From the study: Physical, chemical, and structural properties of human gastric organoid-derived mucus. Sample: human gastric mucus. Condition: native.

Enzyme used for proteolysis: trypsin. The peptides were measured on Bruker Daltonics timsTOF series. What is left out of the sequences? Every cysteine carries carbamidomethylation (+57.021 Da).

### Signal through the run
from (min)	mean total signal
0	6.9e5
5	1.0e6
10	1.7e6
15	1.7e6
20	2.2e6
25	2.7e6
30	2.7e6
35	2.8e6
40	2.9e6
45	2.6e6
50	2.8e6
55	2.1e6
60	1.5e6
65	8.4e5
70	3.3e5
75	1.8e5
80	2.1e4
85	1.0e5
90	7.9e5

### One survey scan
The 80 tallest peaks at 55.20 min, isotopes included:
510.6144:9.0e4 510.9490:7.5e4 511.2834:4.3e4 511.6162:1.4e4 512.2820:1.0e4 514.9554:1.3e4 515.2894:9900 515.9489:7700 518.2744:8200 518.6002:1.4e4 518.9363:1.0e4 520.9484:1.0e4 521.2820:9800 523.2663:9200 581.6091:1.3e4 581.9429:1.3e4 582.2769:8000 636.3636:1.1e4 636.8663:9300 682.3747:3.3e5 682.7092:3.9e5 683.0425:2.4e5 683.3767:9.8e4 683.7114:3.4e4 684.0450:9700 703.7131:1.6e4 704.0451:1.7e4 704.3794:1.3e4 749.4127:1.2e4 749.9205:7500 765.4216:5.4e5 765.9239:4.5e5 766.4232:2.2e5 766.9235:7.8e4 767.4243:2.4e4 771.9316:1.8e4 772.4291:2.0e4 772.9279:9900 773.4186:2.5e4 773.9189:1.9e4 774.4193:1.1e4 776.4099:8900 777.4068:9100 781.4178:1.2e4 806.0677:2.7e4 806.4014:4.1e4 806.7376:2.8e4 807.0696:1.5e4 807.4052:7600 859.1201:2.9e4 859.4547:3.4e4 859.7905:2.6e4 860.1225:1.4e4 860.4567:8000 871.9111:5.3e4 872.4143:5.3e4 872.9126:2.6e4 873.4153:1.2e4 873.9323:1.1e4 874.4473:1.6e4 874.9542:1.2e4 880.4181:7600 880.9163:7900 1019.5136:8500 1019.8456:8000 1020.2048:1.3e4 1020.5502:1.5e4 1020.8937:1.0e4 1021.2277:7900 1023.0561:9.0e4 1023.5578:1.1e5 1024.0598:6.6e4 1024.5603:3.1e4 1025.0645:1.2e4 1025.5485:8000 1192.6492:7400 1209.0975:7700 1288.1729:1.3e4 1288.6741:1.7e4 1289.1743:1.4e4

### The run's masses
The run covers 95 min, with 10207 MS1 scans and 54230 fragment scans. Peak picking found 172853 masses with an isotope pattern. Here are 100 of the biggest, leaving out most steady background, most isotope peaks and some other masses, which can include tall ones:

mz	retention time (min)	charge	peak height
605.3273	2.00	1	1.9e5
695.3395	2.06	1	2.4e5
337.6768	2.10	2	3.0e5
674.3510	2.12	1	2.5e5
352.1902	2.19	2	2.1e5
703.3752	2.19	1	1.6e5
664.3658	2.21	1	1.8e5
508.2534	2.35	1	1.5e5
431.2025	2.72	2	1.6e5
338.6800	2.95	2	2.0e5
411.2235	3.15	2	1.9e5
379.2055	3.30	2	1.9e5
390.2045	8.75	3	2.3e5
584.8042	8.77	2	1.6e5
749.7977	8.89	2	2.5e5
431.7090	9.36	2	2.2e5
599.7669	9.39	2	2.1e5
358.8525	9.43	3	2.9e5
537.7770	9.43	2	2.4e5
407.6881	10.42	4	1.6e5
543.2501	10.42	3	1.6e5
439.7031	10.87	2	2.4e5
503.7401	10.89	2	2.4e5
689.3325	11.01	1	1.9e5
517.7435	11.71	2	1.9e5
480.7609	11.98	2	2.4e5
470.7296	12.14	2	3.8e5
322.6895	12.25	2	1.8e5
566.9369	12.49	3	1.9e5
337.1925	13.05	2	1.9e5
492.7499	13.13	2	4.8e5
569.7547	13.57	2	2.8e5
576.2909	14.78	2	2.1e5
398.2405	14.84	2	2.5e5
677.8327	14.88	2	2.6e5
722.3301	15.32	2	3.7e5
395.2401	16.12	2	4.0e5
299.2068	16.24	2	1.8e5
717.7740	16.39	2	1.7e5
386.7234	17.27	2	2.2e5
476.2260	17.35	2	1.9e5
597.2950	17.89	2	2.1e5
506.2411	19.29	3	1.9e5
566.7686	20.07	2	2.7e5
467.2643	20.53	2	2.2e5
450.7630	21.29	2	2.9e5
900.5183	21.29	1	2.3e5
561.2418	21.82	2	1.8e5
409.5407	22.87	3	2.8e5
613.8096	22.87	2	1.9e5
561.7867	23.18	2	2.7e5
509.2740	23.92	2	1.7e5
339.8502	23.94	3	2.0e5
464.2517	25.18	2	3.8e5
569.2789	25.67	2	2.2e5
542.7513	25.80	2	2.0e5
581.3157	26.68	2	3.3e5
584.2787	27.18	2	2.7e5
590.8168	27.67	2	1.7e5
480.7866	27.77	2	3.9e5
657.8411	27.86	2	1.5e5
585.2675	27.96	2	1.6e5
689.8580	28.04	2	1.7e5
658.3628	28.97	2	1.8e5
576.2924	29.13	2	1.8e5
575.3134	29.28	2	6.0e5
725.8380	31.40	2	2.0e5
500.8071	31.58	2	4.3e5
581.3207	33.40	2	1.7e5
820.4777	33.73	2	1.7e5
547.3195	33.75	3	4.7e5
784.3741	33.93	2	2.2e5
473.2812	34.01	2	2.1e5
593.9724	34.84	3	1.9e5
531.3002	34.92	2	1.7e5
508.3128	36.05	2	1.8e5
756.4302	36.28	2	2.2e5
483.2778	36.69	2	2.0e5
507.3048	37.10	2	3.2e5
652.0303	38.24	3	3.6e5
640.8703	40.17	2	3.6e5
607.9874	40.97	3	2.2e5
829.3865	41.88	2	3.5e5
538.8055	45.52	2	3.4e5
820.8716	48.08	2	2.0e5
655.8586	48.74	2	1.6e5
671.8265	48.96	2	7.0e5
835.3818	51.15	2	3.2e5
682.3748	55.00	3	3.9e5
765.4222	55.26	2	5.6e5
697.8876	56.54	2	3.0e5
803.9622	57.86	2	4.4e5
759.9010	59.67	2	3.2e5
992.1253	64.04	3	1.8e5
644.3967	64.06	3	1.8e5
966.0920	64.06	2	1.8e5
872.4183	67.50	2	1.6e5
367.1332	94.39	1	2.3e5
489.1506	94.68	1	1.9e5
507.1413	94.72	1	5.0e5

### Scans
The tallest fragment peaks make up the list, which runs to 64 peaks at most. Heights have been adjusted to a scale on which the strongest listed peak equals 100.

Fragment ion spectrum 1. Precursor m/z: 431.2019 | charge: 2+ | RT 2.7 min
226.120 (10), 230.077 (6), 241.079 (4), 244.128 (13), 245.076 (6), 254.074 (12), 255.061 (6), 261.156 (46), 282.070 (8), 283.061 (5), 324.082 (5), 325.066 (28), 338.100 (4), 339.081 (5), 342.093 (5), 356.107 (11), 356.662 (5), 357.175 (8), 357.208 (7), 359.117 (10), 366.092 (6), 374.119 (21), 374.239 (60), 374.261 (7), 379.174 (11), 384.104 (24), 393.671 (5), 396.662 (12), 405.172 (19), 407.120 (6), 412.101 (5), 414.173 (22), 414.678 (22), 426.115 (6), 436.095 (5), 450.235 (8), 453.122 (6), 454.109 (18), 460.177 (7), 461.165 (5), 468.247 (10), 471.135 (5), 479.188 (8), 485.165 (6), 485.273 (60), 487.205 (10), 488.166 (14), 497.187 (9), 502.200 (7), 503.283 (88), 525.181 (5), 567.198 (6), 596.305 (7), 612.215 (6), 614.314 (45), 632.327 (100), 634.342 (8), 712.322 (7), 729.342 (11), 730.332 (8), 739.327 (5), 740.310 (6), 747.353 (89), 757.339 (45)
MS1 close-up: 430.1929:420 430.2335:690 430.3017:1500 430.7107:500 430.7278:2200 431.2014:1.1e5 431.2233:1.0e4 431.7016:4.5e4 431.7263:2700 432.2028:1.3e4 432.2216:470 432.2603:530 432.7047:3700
Best candidate: NDEELNK
Est. probability: 99%
Interpreted peaks: 230.077 -> b2 | 244.128 -> y2-NH3 | 245.076 -> internal DE | 261.156 -> y2 | 342.093 -> b3-NH3 | 356.107 -> internal DEE-H2O | 357.175 -> internal ELN | 359.117 -> b3 | 374.119 -> internal DEE | 374.239 -> y3 | 471.135 -> b4-NH3 | 485.273 -> y4-H2O | 487.205 -> internal DEEL | 488.166 -> b4 | 503.283 -> y4 | 614.314 -> y5-H2O | 632.327 -> y5 | 729.342 -> y6-H2O | 730.332 -> y6-NH3 | 747.353 -> y6

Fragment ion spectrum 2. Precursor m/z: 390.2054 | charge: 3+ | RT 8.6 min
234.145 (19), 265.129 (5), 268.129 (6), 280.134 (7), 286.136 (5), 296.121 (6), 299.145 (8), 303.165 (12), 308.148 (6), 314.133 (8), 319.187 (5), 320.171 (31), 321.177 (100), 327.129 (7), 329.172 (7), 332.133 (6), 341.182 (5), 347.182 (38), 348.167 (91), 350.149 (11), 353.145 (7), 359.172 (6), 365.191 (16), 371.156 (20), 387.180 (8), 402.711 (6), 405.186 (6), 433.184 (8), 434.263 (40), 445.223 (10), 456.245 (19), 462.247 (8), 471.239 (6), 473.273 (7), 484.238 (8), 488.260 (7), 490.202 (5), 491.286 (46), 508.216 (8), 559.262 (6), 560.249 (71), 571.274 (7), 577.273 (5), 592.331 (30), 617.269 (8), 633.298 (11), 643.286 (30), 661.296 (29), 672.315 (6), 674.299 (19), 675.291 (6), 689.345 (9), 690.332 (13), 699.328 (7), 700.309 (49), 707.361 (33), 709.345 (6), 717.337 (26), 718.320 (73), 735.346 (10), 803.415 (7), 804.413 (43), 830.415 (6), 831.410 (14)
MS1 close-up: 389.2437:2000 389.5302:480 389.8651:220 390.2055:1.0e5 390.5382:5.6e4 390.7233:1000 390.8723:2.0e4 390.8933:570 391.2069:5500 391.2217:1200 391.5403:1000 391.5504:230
Best candidate: QVHPDTGISSK
Est. probability: 99%
Interpreted peaks: 234.145 -> y2 | 280.134 -> b5-H2O++ | 303.165 -> y3-H2O | 314.133 -> internal PDT | 321.177 -> y3 | 347.182 -> b3-H2O | 348.167 -> b3-NH3 | 350.149 -> internal HPD | 359.172 -> b7-H2O++ | 365.191 -> b3 | 371.156 -> internal PDTG | 402.711 -> y8++ | 434.263 -> y4 | 445.223 -> b4-NH3 | 462.247 -> b4 | 471.239 -> y9++ | 473.273 -> y5-H2O | 484.238 -> internal PDTGI | 491.286 -> y5 | 559.262 -> b5-H2O | 560.249 -> b5-NH3 | 571.274 -> internal PDTGIS | 577.273 -> b5 | 592.331 -> y6 | 661.296 -> b6-NH3 | 689.345 -> y7-H2O | 690.332 -> y7-NH3 | 707.361 -> y7 | 717.337 -> b7-H2O | 718.320 -> b7-NH3 | 735.346 -> b7 | 804.413 -> y8 | 830.415 -> b8-H2O | 831.410 -> b8-NH3

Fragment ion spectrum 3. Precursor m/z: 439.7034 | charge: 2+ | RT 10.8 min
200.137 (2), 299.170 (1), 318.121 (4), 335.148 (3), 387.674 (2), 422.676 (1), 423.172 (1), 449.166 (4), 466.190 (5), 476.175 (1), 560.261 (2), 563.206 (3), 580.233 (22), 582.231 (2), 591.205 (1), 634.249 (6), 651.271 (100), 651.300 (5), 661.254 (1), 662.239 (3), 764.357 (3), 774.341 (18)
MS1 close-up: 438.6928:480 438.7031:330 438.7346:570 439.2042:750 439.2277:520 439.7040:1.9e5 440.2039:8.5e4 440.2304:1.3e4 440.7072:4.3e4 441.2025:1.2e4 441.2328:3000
Best candidate: NIANMCR
Est. probability: 99%
Interpreted peaks: 200.137 -> a2 | 299.170 -> b3 | 318.121 -> y2-NH3 | 335.148 -> y2 | 449.166 -> y3-NH3 | 466.190 -> y3 | 563.206 -> y4-NH3 | 580.233 -> y4 | 634.249 -> y5-NH3 | 651.271 -> y5 | 764.357 -> y6

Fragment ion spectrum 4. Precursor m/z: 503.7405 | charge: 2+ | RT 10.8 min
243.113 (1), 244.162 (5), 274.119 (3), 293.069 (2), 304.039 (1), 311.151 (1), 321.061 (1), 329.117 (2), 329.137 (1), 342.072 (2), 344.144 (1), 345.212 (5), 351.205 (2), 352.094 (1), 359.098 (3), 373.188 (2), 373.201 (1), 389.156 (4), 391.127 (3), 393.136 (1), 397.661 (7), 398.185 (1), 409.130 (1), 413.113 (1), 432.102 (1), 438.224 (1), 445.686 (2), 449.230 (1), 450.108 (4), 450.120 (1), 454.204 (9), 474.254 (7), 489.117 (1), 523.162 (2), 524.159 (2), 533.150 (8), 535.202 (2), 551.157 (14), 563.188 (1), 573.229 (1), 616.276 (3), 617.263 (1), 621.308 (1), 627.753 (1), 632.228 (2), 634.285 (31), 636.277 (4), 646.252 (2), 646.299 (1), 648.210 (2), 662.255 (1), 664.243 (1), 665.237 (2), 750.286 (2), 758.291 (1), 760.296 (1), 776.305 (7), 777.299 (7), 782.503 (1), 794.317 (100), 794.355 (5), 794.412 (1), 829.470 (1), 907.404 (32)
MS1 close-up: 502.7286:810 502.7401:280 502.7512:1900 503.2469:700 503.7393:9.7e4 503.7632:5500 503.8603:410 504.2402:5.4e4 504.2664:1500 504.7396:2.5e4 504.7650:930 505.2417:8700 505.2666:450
Best candidate: VLCCETPK
Est. probability: 99%
Interpreted peaks: 244.162 -> y2 | 274.119 -> internal LC | 345.212 -> y3 | 373.188 -> b3 | 391.127 -> internal CET | 397.661 -> y6++ | 432.102 -> internal CCE-H2O | 445.686 -> y7-NH3++ | 450.108 -> internal CCE | 454.204 -> y7++ | 474.254 -> y4 | 551.157 -> internal CCET | 616.276 -> y5-H2O | 617.263 -> y5-NH3 | 634.285 -> y5 | 662.255 -> b5 | 776.305 -> y6-H2O | 794.317 -> y6 | 907.404 -> y7

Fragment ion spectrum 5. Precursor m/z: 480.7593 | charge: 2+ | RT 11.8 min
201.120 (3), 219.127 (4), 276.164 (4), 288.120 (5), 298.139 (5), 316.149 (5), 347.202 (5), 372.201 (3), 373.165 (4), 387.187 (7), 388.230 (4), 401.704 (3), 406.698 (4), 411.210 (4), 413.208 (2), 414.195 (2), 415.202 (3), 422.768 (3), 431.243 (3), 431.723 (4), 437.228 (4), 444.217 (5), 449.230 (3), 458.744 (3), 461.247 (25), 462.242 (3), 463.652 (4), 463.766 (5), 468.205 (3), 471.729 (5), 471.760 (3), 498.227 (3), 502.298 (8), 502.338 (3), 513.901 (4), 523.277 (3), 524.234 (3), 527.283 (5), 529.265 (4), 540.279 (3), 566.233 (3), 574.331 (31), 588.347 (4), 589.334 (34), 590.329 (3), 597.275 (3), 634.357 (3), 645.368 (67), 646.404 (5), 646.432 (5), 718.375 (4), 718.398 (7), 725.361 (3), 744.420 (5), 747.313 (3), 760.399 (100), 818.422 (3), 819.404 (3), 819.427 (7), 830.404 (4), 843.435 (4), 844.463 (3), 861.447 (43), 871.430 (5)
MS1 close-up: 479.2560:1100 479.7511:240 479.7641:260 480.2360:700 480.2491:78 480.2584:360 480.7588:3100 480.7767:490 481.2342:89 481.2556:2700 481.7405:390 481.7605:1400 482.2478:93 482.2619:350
Best candidate: VTDALNATR
Est. probability: 99%
Interpreted peaks: 201.120 -> b2 | 276.164 -> y2 | 288.120 -> internal TDA | 298.139 -> b3-H2O | 316.149 -> b3 | 347.202 -> y3 | 387.187 -> b4 | 414.195 -> internal DALN | 444.217 -> y4-NH3 | 461.247 -> y4 | 471.760 -> parent-H2O++ | 574.331 -> y5 | 645.368 -> y6 | 760.399 -> y7 | 843.435 -> y8-H2O | 861.447 -> y8

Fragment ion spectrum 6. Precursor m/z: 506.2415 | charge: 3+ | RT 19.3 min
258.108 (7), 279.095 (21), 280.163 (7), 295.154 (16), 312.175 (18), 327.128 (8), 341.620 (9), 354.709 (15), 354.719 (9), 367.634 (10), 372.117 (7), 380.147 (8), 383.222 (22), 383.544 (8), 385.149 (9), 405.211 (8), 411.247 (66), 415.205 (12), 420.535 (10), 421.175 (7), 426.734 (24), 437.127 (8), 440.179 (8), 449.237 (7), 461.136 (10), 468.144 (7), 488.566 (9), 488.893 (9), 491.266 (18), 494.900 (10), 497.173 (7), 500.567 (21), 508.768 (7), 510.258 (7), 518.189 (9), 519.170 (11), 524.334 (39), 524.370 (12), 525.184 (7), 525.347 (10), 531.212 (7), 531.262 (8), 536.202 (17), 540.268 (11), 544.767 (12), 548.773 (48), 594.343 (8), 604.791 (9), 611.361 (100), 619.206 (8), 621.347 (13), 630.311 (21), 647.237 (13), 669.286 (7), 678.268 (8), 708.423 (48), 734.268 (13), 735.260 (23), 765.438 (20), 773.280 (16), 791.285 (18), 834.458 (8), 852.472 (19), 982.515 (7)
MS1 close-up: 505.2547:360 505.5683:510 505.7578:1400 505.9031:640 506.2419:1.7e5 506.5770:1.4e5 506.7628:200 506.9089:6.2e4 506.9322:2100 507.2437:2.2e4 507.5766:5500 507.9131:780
Best candidate: QEYDESGPSIVHR
Est. probability: 99%
Interpreted peaks: 258.108 -> b2 | 295.154 -> y2-NH3 | 312.175 -> y2 | 354.709 -> y6++ | 383.222 -> y7++ | 411.247 -> y3 | 421.175 -> b3 | 426.734 -> y8++ | 491.266 -> y9++ | 500.567 -> parent-NH3+++ | 518.189 -> b4-H2O | 519.170 -> b4-NH3 | 524.334 -> y4 | 536.202 -> b4 | 540.268 -> y10-NH3++ | 548.773 -> y10++ | 594.343 -> y5-NH3 | 611.361 -> y5 | 630.311 -> y11++ | 647.237 -> b5-H2O | 708.423 -> y6 | 734.268 -> b6-H2O | 735.260 -> b6-NH3 | 765.438 -> y7 | 791.285 -> b7-H2O | 834.458 -> y8-H2O | 852.472 -> y8

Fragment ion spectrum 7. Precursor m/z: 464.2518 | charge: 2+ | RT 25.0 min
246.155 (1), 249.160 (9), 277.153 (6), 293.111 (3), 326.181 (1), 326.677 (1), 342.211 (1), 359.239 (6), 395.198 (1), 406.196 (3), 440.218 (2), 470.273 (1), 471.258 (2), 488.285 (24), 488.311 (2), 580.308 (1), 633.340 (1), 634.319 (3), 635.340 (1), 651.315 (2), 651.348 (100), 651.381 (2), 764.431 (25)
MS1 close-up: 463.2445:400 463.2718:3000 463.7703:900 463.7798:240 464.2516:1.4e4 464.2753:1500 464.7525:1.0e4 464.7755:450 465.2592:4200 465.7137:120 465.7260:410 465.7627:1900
Best candidate: YLYEIAR
Est. probability: 99%
Interpreted peaks: 246.155 -> y2 | 249.160 -> a2 | 277.153 -> b2 | 293.111 -> internal YE | 326.181 -> y5++ | 342.211 -> y3-NH3 | 359.239 -> y3 | 406.196 -> internal LYE | 440.218 -> b3 | 470.273 -> y4-H2O | 471.258 -> y4-NH3 | 488.285 -> y4 | 633.340 -> y5-H2O | 634.319 -> y5-NH3 | 651.348 -> y5 | 764.431 -> y6

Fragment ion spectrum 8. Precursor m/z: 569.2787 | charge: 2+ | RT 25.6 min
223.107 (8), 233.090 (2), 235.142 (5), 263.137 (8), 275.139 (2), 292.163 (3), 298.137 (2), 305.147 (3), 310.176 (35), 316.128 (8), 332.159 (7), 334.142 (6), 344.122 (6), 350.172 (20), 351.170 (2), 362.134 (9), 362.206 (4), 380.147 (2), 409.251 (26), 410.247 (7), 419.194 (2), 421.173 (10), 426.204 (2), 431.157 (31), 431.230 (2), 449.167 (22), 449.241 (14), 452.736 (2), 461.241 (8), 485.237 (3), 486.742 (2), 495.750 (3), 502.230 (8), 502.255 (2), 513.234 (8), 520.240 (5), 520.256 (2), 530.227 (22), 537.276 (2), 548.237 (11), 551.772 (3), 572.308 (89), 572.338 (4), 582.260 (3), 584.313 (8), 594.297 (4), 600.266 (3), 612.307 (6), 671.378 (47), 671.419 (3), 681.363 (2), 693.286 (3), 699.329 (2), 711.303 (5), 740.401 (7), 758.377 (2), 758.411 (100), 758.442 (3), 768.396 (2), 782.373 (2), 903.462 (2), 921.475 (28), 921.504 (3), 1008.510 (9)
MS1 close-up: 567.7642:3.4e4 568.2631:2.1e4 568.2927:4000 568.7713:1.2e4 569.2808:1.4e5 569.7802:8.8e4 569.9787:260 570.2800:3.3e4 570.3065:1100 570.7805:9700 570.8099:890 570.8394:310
Best candidate: ESYSVYVYK
Est. probability: 99%
Interpreted peaks: 310.176 -> y2 | 332.159 -> internal YSV-H2O | 350.172 -> internal YSV | 362.134 -> b3-H2O | 362.206 -> internal VYV | 380.147 -> b3 | 426.204 -> internal YVY | 449.167 -> b4-H2O | 449.241 -> internal SVYV | 461.241 -> y7++ | 495.750 -> y8-H2O++ | 513.234 -> internal YSVY | 548.237 -> b5-H2O | 572.308 -> y4 | 671.378 -> y5 | 711.303 -> b6-H2O | 740.401 -> y6-H2O | 758.411 -> y6 | 903.462 -> y7-H2O | 921.475 -> y7 | 1008.510 -> y8

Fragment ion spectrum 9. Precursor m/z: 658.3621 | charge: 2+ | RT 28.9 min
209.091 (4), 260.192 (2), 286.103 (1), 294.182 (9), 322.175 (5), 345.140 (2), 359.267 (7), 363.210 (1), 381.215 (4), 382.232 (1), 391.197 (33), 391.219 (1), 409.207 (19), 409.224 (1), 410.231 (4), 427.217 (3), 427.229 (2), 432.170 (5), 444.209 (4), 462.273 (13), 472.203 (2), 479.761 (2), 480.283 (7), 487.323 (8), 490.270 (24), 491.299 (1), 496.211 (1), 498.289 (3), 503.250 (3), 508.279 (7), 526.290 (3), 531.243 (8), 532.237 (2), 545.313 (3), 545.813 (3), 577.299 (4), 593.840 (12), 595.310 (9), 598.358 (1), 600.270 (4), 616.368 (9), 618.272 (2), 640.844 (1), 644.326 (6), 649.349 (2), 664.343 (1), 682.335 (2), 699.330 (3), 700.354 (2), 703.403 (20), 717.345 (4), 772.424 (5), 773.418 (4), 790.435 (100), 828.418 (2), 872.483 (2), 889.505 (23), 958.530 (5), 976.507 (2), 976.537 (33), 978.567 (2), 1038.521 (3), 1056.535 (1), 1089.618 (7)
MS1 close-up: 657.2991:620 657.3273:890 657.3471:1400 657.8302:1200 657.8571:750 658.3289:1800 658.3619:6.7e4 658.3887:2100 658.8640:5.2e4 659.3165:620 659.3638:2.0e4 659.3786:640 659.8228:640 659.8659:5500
Best candidate: EPISVSSEQVLK
Est. probability: 99%
Interpreted peaks: 209.091 -> b2-H2O | 322.175 -> b3-H2O | 345.140 -> internal SEQ | 359.267 -> y3 | 409.207 -> b4-H2O | 427.217 -> b4 | 444.209 -> internal SEQV | 479.761 -> y9-H2O++ | 487.323 -> y4 | 508.279 -> b5-H2O | 526.290 -> b5 | 545.313 -> y10++ | 545.813 -> y10++ M+1 | 593.840 -> y11++ | 595.310 -> b6-H2O | 598.358 -> y5-H2O | 616.368 -> y5 | 649.349 -> parent-H2O++ | 682.335 -> b7-H2O | 700.354 -> b7 | 703.403 -> y6 | 772.424 -> y7-H2O | 790.435 -> y7 | 872.483 -> y8-NH3 | 889.505 -> y8 | 958.530 -> y9-H2O | 976.537 -> y9 | 1038.521 -> b10-H2O | 1056.535 -> b10 | 1089.618 -> y10

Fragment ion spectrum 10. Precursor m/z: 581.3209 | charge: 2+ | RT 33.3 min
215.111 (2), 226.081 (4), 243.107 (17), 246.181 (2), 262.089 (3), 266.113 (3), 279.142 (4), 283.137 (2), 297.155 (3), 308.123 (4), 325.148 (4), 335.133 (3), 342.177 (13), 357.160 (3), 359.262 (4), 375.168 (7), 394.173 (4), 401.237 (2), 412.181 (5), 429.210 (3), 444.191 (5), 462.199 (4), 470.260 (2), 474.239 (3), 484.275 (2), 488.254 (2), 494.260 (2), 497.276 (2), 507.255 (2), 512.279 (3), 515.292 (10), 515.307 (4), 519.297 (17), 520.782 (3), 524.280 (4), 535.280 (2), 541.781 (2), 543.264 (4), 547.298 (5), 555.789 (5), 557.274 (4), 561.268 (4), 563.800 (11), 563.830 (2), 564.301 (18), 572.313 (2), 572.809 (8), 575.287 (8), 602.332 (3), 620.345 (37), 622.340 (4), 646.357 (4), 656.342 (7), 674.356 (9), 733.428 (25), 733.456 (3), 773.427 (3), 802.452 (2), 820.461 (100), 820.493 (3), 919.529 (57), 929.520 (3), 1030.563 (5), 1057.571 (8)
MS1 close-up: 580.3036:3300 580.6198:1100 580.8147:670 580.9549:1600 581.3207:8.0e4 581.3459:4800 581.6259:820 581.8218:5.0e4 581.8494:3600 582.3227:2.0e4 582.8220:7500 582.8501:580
Best candidate: NQVSLTCLVK
Est. probability: 99%
Interpreted peaks: 215.111 -> a2 | 226.081 -> b2-NH3 | 243.107 -> b2 | 246.181 -> y2 | 325.148 -> b3-NH3 | 342.177 -> b3 | 357.160 -> internal LTC-H2O | 359.262 -> y3 | 375.168 -> internal LTC | 401.237 -> internal VSLT | 412.181 -> b4-NH3 | 429.210 -> b4 | 462.199 -> internal SLTC | 474.239 -> internal TCLV | 488.254 -> internal LTCL | 515.292 -> y9-H2O++ | 519.297 -> y4 | 524.280 -> b5-H2O | 572.313 -> parent-H2O++ | 572.809 -> parent-NH3++ | 602.332 -> y5-H2O | 620.345 -> y5 | 733.428 -> y6 | 802.452 -> y7-H2O | 820.461 -> y7 | 919.529 -> y8 | 1030.563 -> y9-NH3

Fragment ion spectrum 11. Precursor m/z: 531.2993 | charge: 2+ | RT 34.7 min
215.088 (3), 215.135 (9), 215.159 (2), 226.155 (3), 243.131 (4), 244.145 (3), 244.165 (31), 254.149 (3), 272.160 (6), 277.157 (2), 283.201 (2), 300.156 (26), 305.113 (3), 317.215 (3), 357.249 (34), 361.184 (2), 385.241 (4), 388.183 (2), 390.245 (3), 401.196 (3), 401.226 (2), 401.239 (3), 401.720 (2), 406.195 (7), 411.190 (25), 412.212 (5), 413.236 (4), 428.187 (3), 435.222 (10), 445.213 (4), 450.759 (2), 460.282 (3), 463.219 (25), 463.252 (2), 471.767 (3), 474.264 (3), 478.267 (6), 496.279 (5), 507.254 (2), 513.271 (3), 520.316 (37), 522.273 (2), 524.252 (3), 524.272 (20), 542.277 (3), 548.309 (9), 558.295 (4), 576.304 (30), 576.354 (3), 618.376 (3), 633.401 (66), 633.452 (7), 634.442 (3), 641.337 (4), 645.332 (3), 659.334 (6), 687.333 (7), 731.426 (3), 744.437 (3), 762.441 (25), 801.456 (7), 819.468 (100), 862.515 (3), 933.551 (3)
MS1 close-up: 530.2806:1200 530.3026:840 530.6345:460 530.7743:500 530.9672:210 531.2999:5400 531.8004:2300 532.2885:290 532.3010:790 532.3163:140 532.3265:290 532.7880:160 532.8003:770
Best candidate: EIGELYLPK
Est. probability: 99%
Interpreted peaks: 215.135 -> a2 | 226.155 -> y2-H2O | 243.131 -> b2 | 244.165 -> y2 | 272.160 -> a3 | 277.157 -> internal LY | 300.156 -> b3 | 357.249 -> y3 | 401.226 -> y7-H2O++ | 401.720 -> y7-NH3++ | 406.195 -> internal ELY | 411.190 -> b4-H2O | 463.219 -> internal GELY | 520.316 -> y4 | 524.272 -> b5-H2O | 542.277 -> b5 | 633.401 -> y5 | 687.333 -> b6-H2O | 744.437 -> y6-H2O | 762.441 -> y6 | 801.456 -> y7-H2O | 819.468 -> y7

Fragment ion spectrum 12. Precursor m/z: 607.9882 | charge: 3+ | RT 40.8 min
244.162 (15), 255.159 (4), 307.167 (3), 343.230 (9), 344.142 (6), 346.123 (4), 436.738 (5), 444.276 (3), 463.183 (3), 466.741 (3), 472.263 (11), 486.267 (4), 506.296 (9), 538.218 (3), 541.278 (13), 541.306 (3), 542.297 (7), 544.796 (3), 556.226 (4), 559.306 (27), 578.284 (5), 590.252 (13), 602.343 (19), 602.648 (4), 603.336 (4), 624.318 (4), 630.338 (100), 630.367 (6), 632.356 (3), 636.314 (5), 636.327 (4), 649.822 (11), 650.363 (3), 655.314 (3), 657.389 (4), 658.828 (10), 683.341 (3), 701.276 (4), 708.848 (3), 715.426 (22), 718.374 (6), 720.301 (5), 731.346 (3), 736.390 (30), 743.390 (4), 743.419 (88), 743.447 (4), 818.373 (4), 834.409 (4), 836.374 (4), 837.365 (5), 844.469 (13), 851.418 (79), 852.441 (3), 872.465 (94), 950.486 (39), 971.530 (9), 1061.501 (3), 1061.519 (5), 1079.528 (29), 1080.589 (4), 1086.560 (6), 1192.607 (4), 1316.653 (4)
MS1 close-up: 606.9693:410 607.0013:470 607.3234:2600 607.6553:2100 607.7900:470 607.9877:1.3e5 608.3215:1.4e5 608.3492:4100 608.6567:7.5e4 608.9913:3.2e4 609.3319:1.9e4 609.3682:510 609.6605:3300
Best candidate: LTHQEDILEGQALAQR
Est. probability: 60%
Interpreted peaks: 436.738 -> y8++ | 466.741 -> b8-H2O++ | 541.306 -> y5-NH3 | 743.419 -> y7 | 872.465 -> y8 | 950.486 -> b8 | 1061.519 -> b9-H2O | 1079.528 -> b9

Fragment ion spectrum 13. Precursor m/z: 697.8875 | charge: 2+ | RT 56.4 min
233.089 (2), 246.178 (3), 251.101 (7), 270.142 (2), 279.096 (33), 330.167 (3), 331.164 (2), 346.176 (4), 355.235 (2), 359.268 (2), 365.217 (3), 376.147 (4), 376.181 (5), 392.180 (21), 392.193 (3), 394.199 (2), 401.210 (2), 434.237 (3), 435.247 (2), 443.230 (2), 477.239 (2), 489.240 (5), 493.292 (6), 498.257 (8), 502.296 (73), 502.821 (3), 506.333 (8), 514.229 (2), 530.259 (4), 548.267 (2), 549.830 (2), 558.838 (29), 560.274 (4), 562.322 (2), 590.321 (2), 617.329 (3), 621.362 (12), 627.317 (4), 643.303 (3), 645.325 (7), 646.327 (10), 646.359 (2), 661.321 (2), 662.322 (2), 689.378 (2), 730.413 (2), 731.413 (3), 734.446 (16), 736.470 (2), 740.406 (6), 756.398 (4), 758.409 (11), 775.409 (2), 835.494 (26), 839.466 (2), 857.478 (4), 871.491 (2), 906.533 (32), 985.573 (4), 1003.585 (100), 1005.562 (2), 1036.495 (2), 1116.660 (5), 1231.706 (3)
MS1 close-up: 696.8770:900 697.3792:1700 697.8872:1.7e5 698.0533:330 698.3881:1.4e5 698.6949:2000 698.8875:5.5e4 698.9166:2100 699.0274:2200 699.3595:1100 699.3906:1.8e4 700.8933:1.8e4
Best candidate: YDLPATIDFIVK
Est. probability: 99%
Interpreted peaks: 246.178 -> y2 | 251.101 -> a2 | 279.096 -> b2 | 330.167 -> internal TID | 359.268 -> y3 | 392.180 -> b3 | 477.239 -> internal TIDF | 489.240 -> b4 | 493.292 -> y9-H2O++ | 498.257 -> internal PATID | 502.296 -> y9++ | 506.333 -> y4 | 549.830 -> y10-H2O++ | 558.838 -> y10++ | 560.274 -> b5 | 621.362 -> y5 | 643.303 -> b6-H2O | 645.325 -> internal PATIDF | 661.321 -> b6 | 689.378 -> parent-NH3++ | 734.446 -> y6 | 756.398 -> b7-H2O | 835.494 -> y7 | 906.533 -> y8 | 985.573 -> y9-H2O | 1003.585 -> y9 | 1036.495 -> b9 | 1116.660 -> y10 | 1231.706 -> y11

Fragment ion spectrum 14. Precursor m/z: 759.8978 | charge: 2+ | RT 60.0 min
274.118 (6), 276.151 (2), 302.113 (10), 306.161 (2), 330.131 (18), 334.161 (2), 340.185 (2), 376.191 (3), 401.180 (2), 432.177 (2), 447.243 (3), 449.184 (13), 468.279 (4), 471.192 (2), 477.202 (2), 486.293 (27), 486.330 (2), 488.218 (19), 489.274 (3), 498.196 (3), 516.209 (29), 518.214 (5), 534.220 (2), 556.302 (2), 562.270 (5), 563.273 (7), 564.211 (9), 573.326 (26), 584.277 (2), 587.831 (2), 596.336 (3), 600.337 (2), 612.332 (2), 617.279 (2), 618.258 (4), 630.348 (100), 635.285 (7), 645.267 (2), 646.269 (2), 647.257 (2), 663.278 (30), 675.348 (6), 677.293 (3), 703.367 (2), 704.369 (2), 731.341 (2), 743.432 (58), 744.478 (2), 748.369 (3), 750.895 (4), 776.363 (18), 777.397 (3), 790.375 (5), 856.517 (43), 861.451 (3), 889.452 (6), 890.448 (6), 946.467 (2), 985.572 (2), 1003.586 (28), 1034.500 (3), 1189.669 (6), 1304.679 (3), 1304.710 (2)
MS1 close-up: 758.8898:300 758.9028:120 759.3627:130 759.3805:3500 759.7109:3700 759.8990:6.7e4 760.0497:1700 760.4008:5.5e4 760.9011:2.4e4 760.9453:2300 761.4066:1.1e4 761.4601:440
Best candidate: DVDWFLLGSPIEK
Est. probability: 99%
Interpreted peaks: 274.118 -> internal DW-CO | 302.113 -> internal DW | 330.131 -> b3 | 340.185 -> internal PIE | 401.180 -> internal VDW | 447.243 -> internal WFL | 449.184 -> internal DWF | 468.279 -> y4-H2O | 486.293 -> y4 | 488.218 -> a4 | 498.196 -> b4-H2O | 516.209 -> b4 | 556.302 -> y5-NH3 | 562.270 -> internal DWFL | 573.326 -> y5 | 612.332 -> y6-H2O | 630.348 -> y6 | 635.285 -> a5 | 645.267 -> b5-H2O | 663.278 -> b5 | 743.432 -> y7 | 748.369 -> a6 | 750.895 -> parent-H2O++ | 776.363 -> b6 | 856.517 -> y8 | 861.451 -> a7 | 889.452 -> b7 | 890.448 -> b7 M+1 | 946.467 -> b8 | 985.572 -> y9-H2O | 1003.586 -> y9 | 1189.669 -> y10 | 1304.679 -> y11

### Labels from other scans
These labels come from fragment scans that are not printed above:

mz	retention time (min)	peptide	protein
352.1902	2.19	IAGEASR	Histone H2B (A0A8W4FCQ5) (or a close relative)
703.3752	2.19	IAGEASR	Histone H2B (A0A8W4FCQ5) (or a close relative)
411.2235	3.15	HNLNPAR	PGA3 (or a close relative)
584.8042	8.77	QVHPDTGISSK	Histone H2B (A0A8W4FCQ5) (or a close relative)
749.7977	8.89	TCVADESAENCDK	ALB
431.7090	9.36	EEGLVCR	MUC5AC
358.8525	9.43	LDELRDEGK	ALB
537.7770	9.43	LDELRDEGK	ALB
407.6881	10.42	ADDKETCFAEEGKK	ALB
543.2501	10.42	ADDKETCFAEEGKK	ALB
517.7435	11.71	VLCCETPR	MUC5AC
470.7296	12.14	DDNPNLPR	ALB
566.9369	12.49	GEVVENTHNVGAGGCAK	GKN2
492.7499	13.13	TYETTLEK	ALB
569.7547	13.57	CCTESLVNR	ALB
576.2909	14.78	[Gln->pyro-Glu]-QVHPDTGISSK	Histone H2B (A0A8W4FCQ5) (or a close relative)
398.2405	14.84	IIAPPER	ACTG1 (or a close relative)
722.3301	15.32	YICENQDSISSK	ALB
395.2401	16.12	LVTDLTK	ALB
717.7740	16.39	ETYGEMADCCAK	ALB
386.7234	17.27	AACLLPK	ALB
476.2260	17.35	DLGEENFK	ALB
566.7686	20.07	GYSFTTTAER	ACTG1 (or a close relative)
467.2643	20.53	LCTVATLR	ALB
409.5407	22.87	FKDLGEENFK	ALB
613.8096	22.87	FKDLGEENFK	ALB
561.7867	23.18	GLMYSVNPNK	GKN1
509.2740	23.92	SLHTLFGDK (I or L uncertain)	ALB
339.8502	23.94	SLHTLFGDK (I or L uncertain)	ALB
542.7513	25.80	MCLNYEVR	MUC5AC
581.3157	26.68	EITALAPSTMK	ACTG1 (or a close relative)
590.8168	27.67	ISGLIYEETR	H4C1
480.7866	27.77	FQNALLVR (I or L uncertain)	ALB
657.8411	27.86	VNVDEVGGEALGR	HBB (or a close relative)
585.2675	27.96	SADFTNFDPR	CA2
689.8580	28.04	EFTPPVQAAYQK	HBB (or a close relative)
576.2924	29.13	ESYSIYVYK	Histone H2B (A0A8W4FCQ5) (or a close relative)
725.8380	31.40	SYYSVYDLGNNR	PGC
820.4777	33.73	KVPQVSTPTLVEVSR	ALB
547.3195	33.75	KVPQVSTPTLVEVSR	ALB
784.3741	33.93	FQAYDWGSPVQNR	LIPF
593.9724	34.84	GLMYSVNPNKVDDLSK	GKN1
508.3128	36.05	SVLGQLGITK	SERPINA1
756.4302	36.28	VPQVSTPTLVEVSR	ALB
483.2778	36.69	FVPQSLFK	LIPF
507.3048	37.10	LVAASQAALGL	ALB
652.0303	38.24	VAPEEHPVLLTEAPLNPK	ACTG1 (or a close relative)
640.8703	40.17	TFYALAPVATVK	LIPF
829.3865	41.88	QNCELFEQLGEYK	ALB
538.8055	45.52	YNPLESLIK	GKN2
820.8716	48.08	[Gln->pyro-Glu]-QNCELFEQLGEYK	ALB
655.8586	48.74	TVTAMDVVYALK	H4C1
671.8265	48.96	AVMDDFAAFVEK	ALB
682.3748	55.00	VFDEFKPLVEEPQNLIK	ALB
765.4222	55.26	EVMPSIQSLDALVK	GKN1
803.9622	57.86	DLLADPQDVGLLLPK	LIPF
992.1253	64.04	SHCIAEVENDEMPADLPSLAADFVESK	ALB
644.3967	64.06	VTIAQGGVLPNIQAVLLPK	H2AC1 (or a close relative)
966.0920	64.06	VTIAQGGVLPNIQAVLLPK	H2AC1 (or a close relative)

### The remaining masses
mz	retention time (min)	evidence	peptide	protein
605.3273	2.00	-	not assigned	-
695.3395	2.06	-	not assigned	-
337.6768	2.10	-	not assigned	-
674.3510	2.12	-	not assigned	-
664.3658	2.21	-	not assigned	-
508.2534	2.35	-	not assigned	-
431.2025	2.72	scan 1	NDEELNK	H2AC1 (or a close relative)
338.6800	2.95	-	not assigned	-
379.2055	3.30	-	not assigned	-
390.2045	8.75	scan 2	QVHPDTGISSK	Histone H2B (A0A8W4FCQ5) (or a close relative)
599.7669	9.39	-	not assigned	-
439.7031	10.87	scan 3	NIANMCR	GKN1
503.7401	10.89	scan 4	VLCCETPK	MUC5AC
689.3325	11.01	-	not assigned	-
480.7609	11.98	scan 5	VTDALNATR	HSPD1
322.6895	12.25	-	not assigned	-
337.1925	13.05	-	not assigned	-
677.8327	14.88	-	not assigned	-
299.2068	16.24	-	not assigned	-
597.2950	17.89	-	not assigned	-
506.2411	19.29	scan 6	QEYDESGPSIVHR	ACTG1 (or a close relative)
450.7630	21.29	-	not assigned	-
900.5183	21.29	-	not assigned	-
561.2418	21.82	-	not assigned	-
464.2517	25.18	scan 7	YLYEIAR	ALB (or a close relative)
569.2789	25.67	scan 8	ESYSVYVYK	H2BC5 (or a close relative)
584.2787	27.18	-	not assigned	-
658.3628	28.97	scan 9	EPISVSSEQVLK	CA2
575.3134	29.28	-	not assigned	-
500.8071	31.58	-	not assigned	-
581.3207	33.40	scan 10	NQVSLTCLVK	Immunoglobulin gamma-1 heavy chain (P0DOX5) (or a close relative)
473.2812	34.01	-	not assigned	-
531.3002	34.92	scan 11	EIGELYLPK	SERPINA3
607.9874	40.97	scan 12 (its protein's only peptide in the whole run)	LTHQEDILEGQALAQR (uncertain)	OLR1, if the peptide is right (rests on one peptide)
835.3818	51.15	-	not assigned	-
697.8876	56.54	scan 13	YDLPATIDFIVK	LIPF
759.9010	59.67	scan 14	DVDWFLLGSPIEK	GKN2
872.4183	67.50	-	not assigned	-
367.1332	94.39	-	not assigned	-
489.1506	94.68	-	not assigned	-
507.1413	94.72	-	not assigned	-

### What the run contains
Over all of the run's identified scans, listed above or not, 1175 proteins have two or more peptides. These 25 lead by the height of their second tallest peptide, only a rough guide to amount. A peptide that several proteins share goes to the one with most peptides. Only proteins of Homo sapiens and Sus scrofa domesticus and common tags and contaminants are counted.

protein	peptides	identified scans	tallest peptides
Albumin (ALB, P02768)	91	1081	7.0e5 4.8e5 4.7e5
Pepsin A-3 (PGA3, P0DJD8)	6	25	5.0e5 4.8e5 1.9e5
Actin, cytoplasmic 2 (ACTG1, P63261)	47	500	4.0e5 3.6e5 3.3e5
Gastric triacylglycerol lipase (LIPF, P07098)	27	124	4.4e5 3.6e5 3.0e5
Histone H2B (A0A8W4FCQ5, Sus scrofa)	24	127	4.5e5 3.3e5 2.3e5
Gastrokine-2 (GKN2, Q86XP6)	17	134	3.4e5 3.2e5 1.9e5
Gastrokine-1 (GKN1, Q9NS71)	12	101	5.6e5 2.7e5 2.4e5
Mucin-5AC (MUC5AC, P98088)	158	845	2.4e5 2.3e5 2.2e5
Histone H2A type 1-A (H2AC1, Q96QV6) (or a close relative)	12	58	2.9e5 1.8e5 1.6e5
Hemoglobin subunit beta (HBB, P68871)	18	133	1.8e5 1.7e5 1.6e5
Carbonic anhydrase 2 (CA2, P00918)	21	119	1.8e5 1.6e5 1.4e5
Histone H4 (H4C1, P62805)	12	58	1.7e5 1.6e5 1.3e5
Alpha-1-antitrypsin (SERPINA1, P01009)	40	229	1.8e5 1.5e5 1.3e5
Alpha-1-antichymotrypsin (SERPINA3, P01011)	25	156	1.7e5 1.5e5 1.2e5
Immunoglobulin gamma-1 heavy chain (P0DOX5)	22	195	1.7e5 1.4e5 1.4e5
Histone H3.1 (H3C1, P68431) (or a close relative)	7	31	1.6e5 1.4e5 6.5e4
Profilin-1 (PFN1, P07737)	11	57	1.8e5 1.3e5 6.7e4
Aldo-keto reductase family 1 member B10 (AKR1B10, O60218)	25	133	1.2e5 1.1e5 8.5e4
Hemoglobin subunit alpha (HBA1, P69905)	14	148	1.4e5 1.0e5 9.3e4
Anterior gradient protein 2 homolog (AGR2, O95994)	11	100	1.4e5 1.0e5 9.9e4
Trefoil factor 2 (TFF2, Q03403)	11	68	1.0e5 1.0e5 8.9e4
Immunoglobulin kappa light chain (P0DOX7)	10	143	1.3e5 9.9e4 7.8e4
Non-selective voltage-gated ion channel VDAC1 (VDAC1, P21796)	20	142	1.1e5 9.0e4 8.8e4
Immunoglobulin heavy constant alpha 1 (IGHA1, P01876)	16	109	1.1e5 8.8e4 8.8e4
Gastricsin (PGC, P20142)	4	21	2.0e5 8.7e4 2400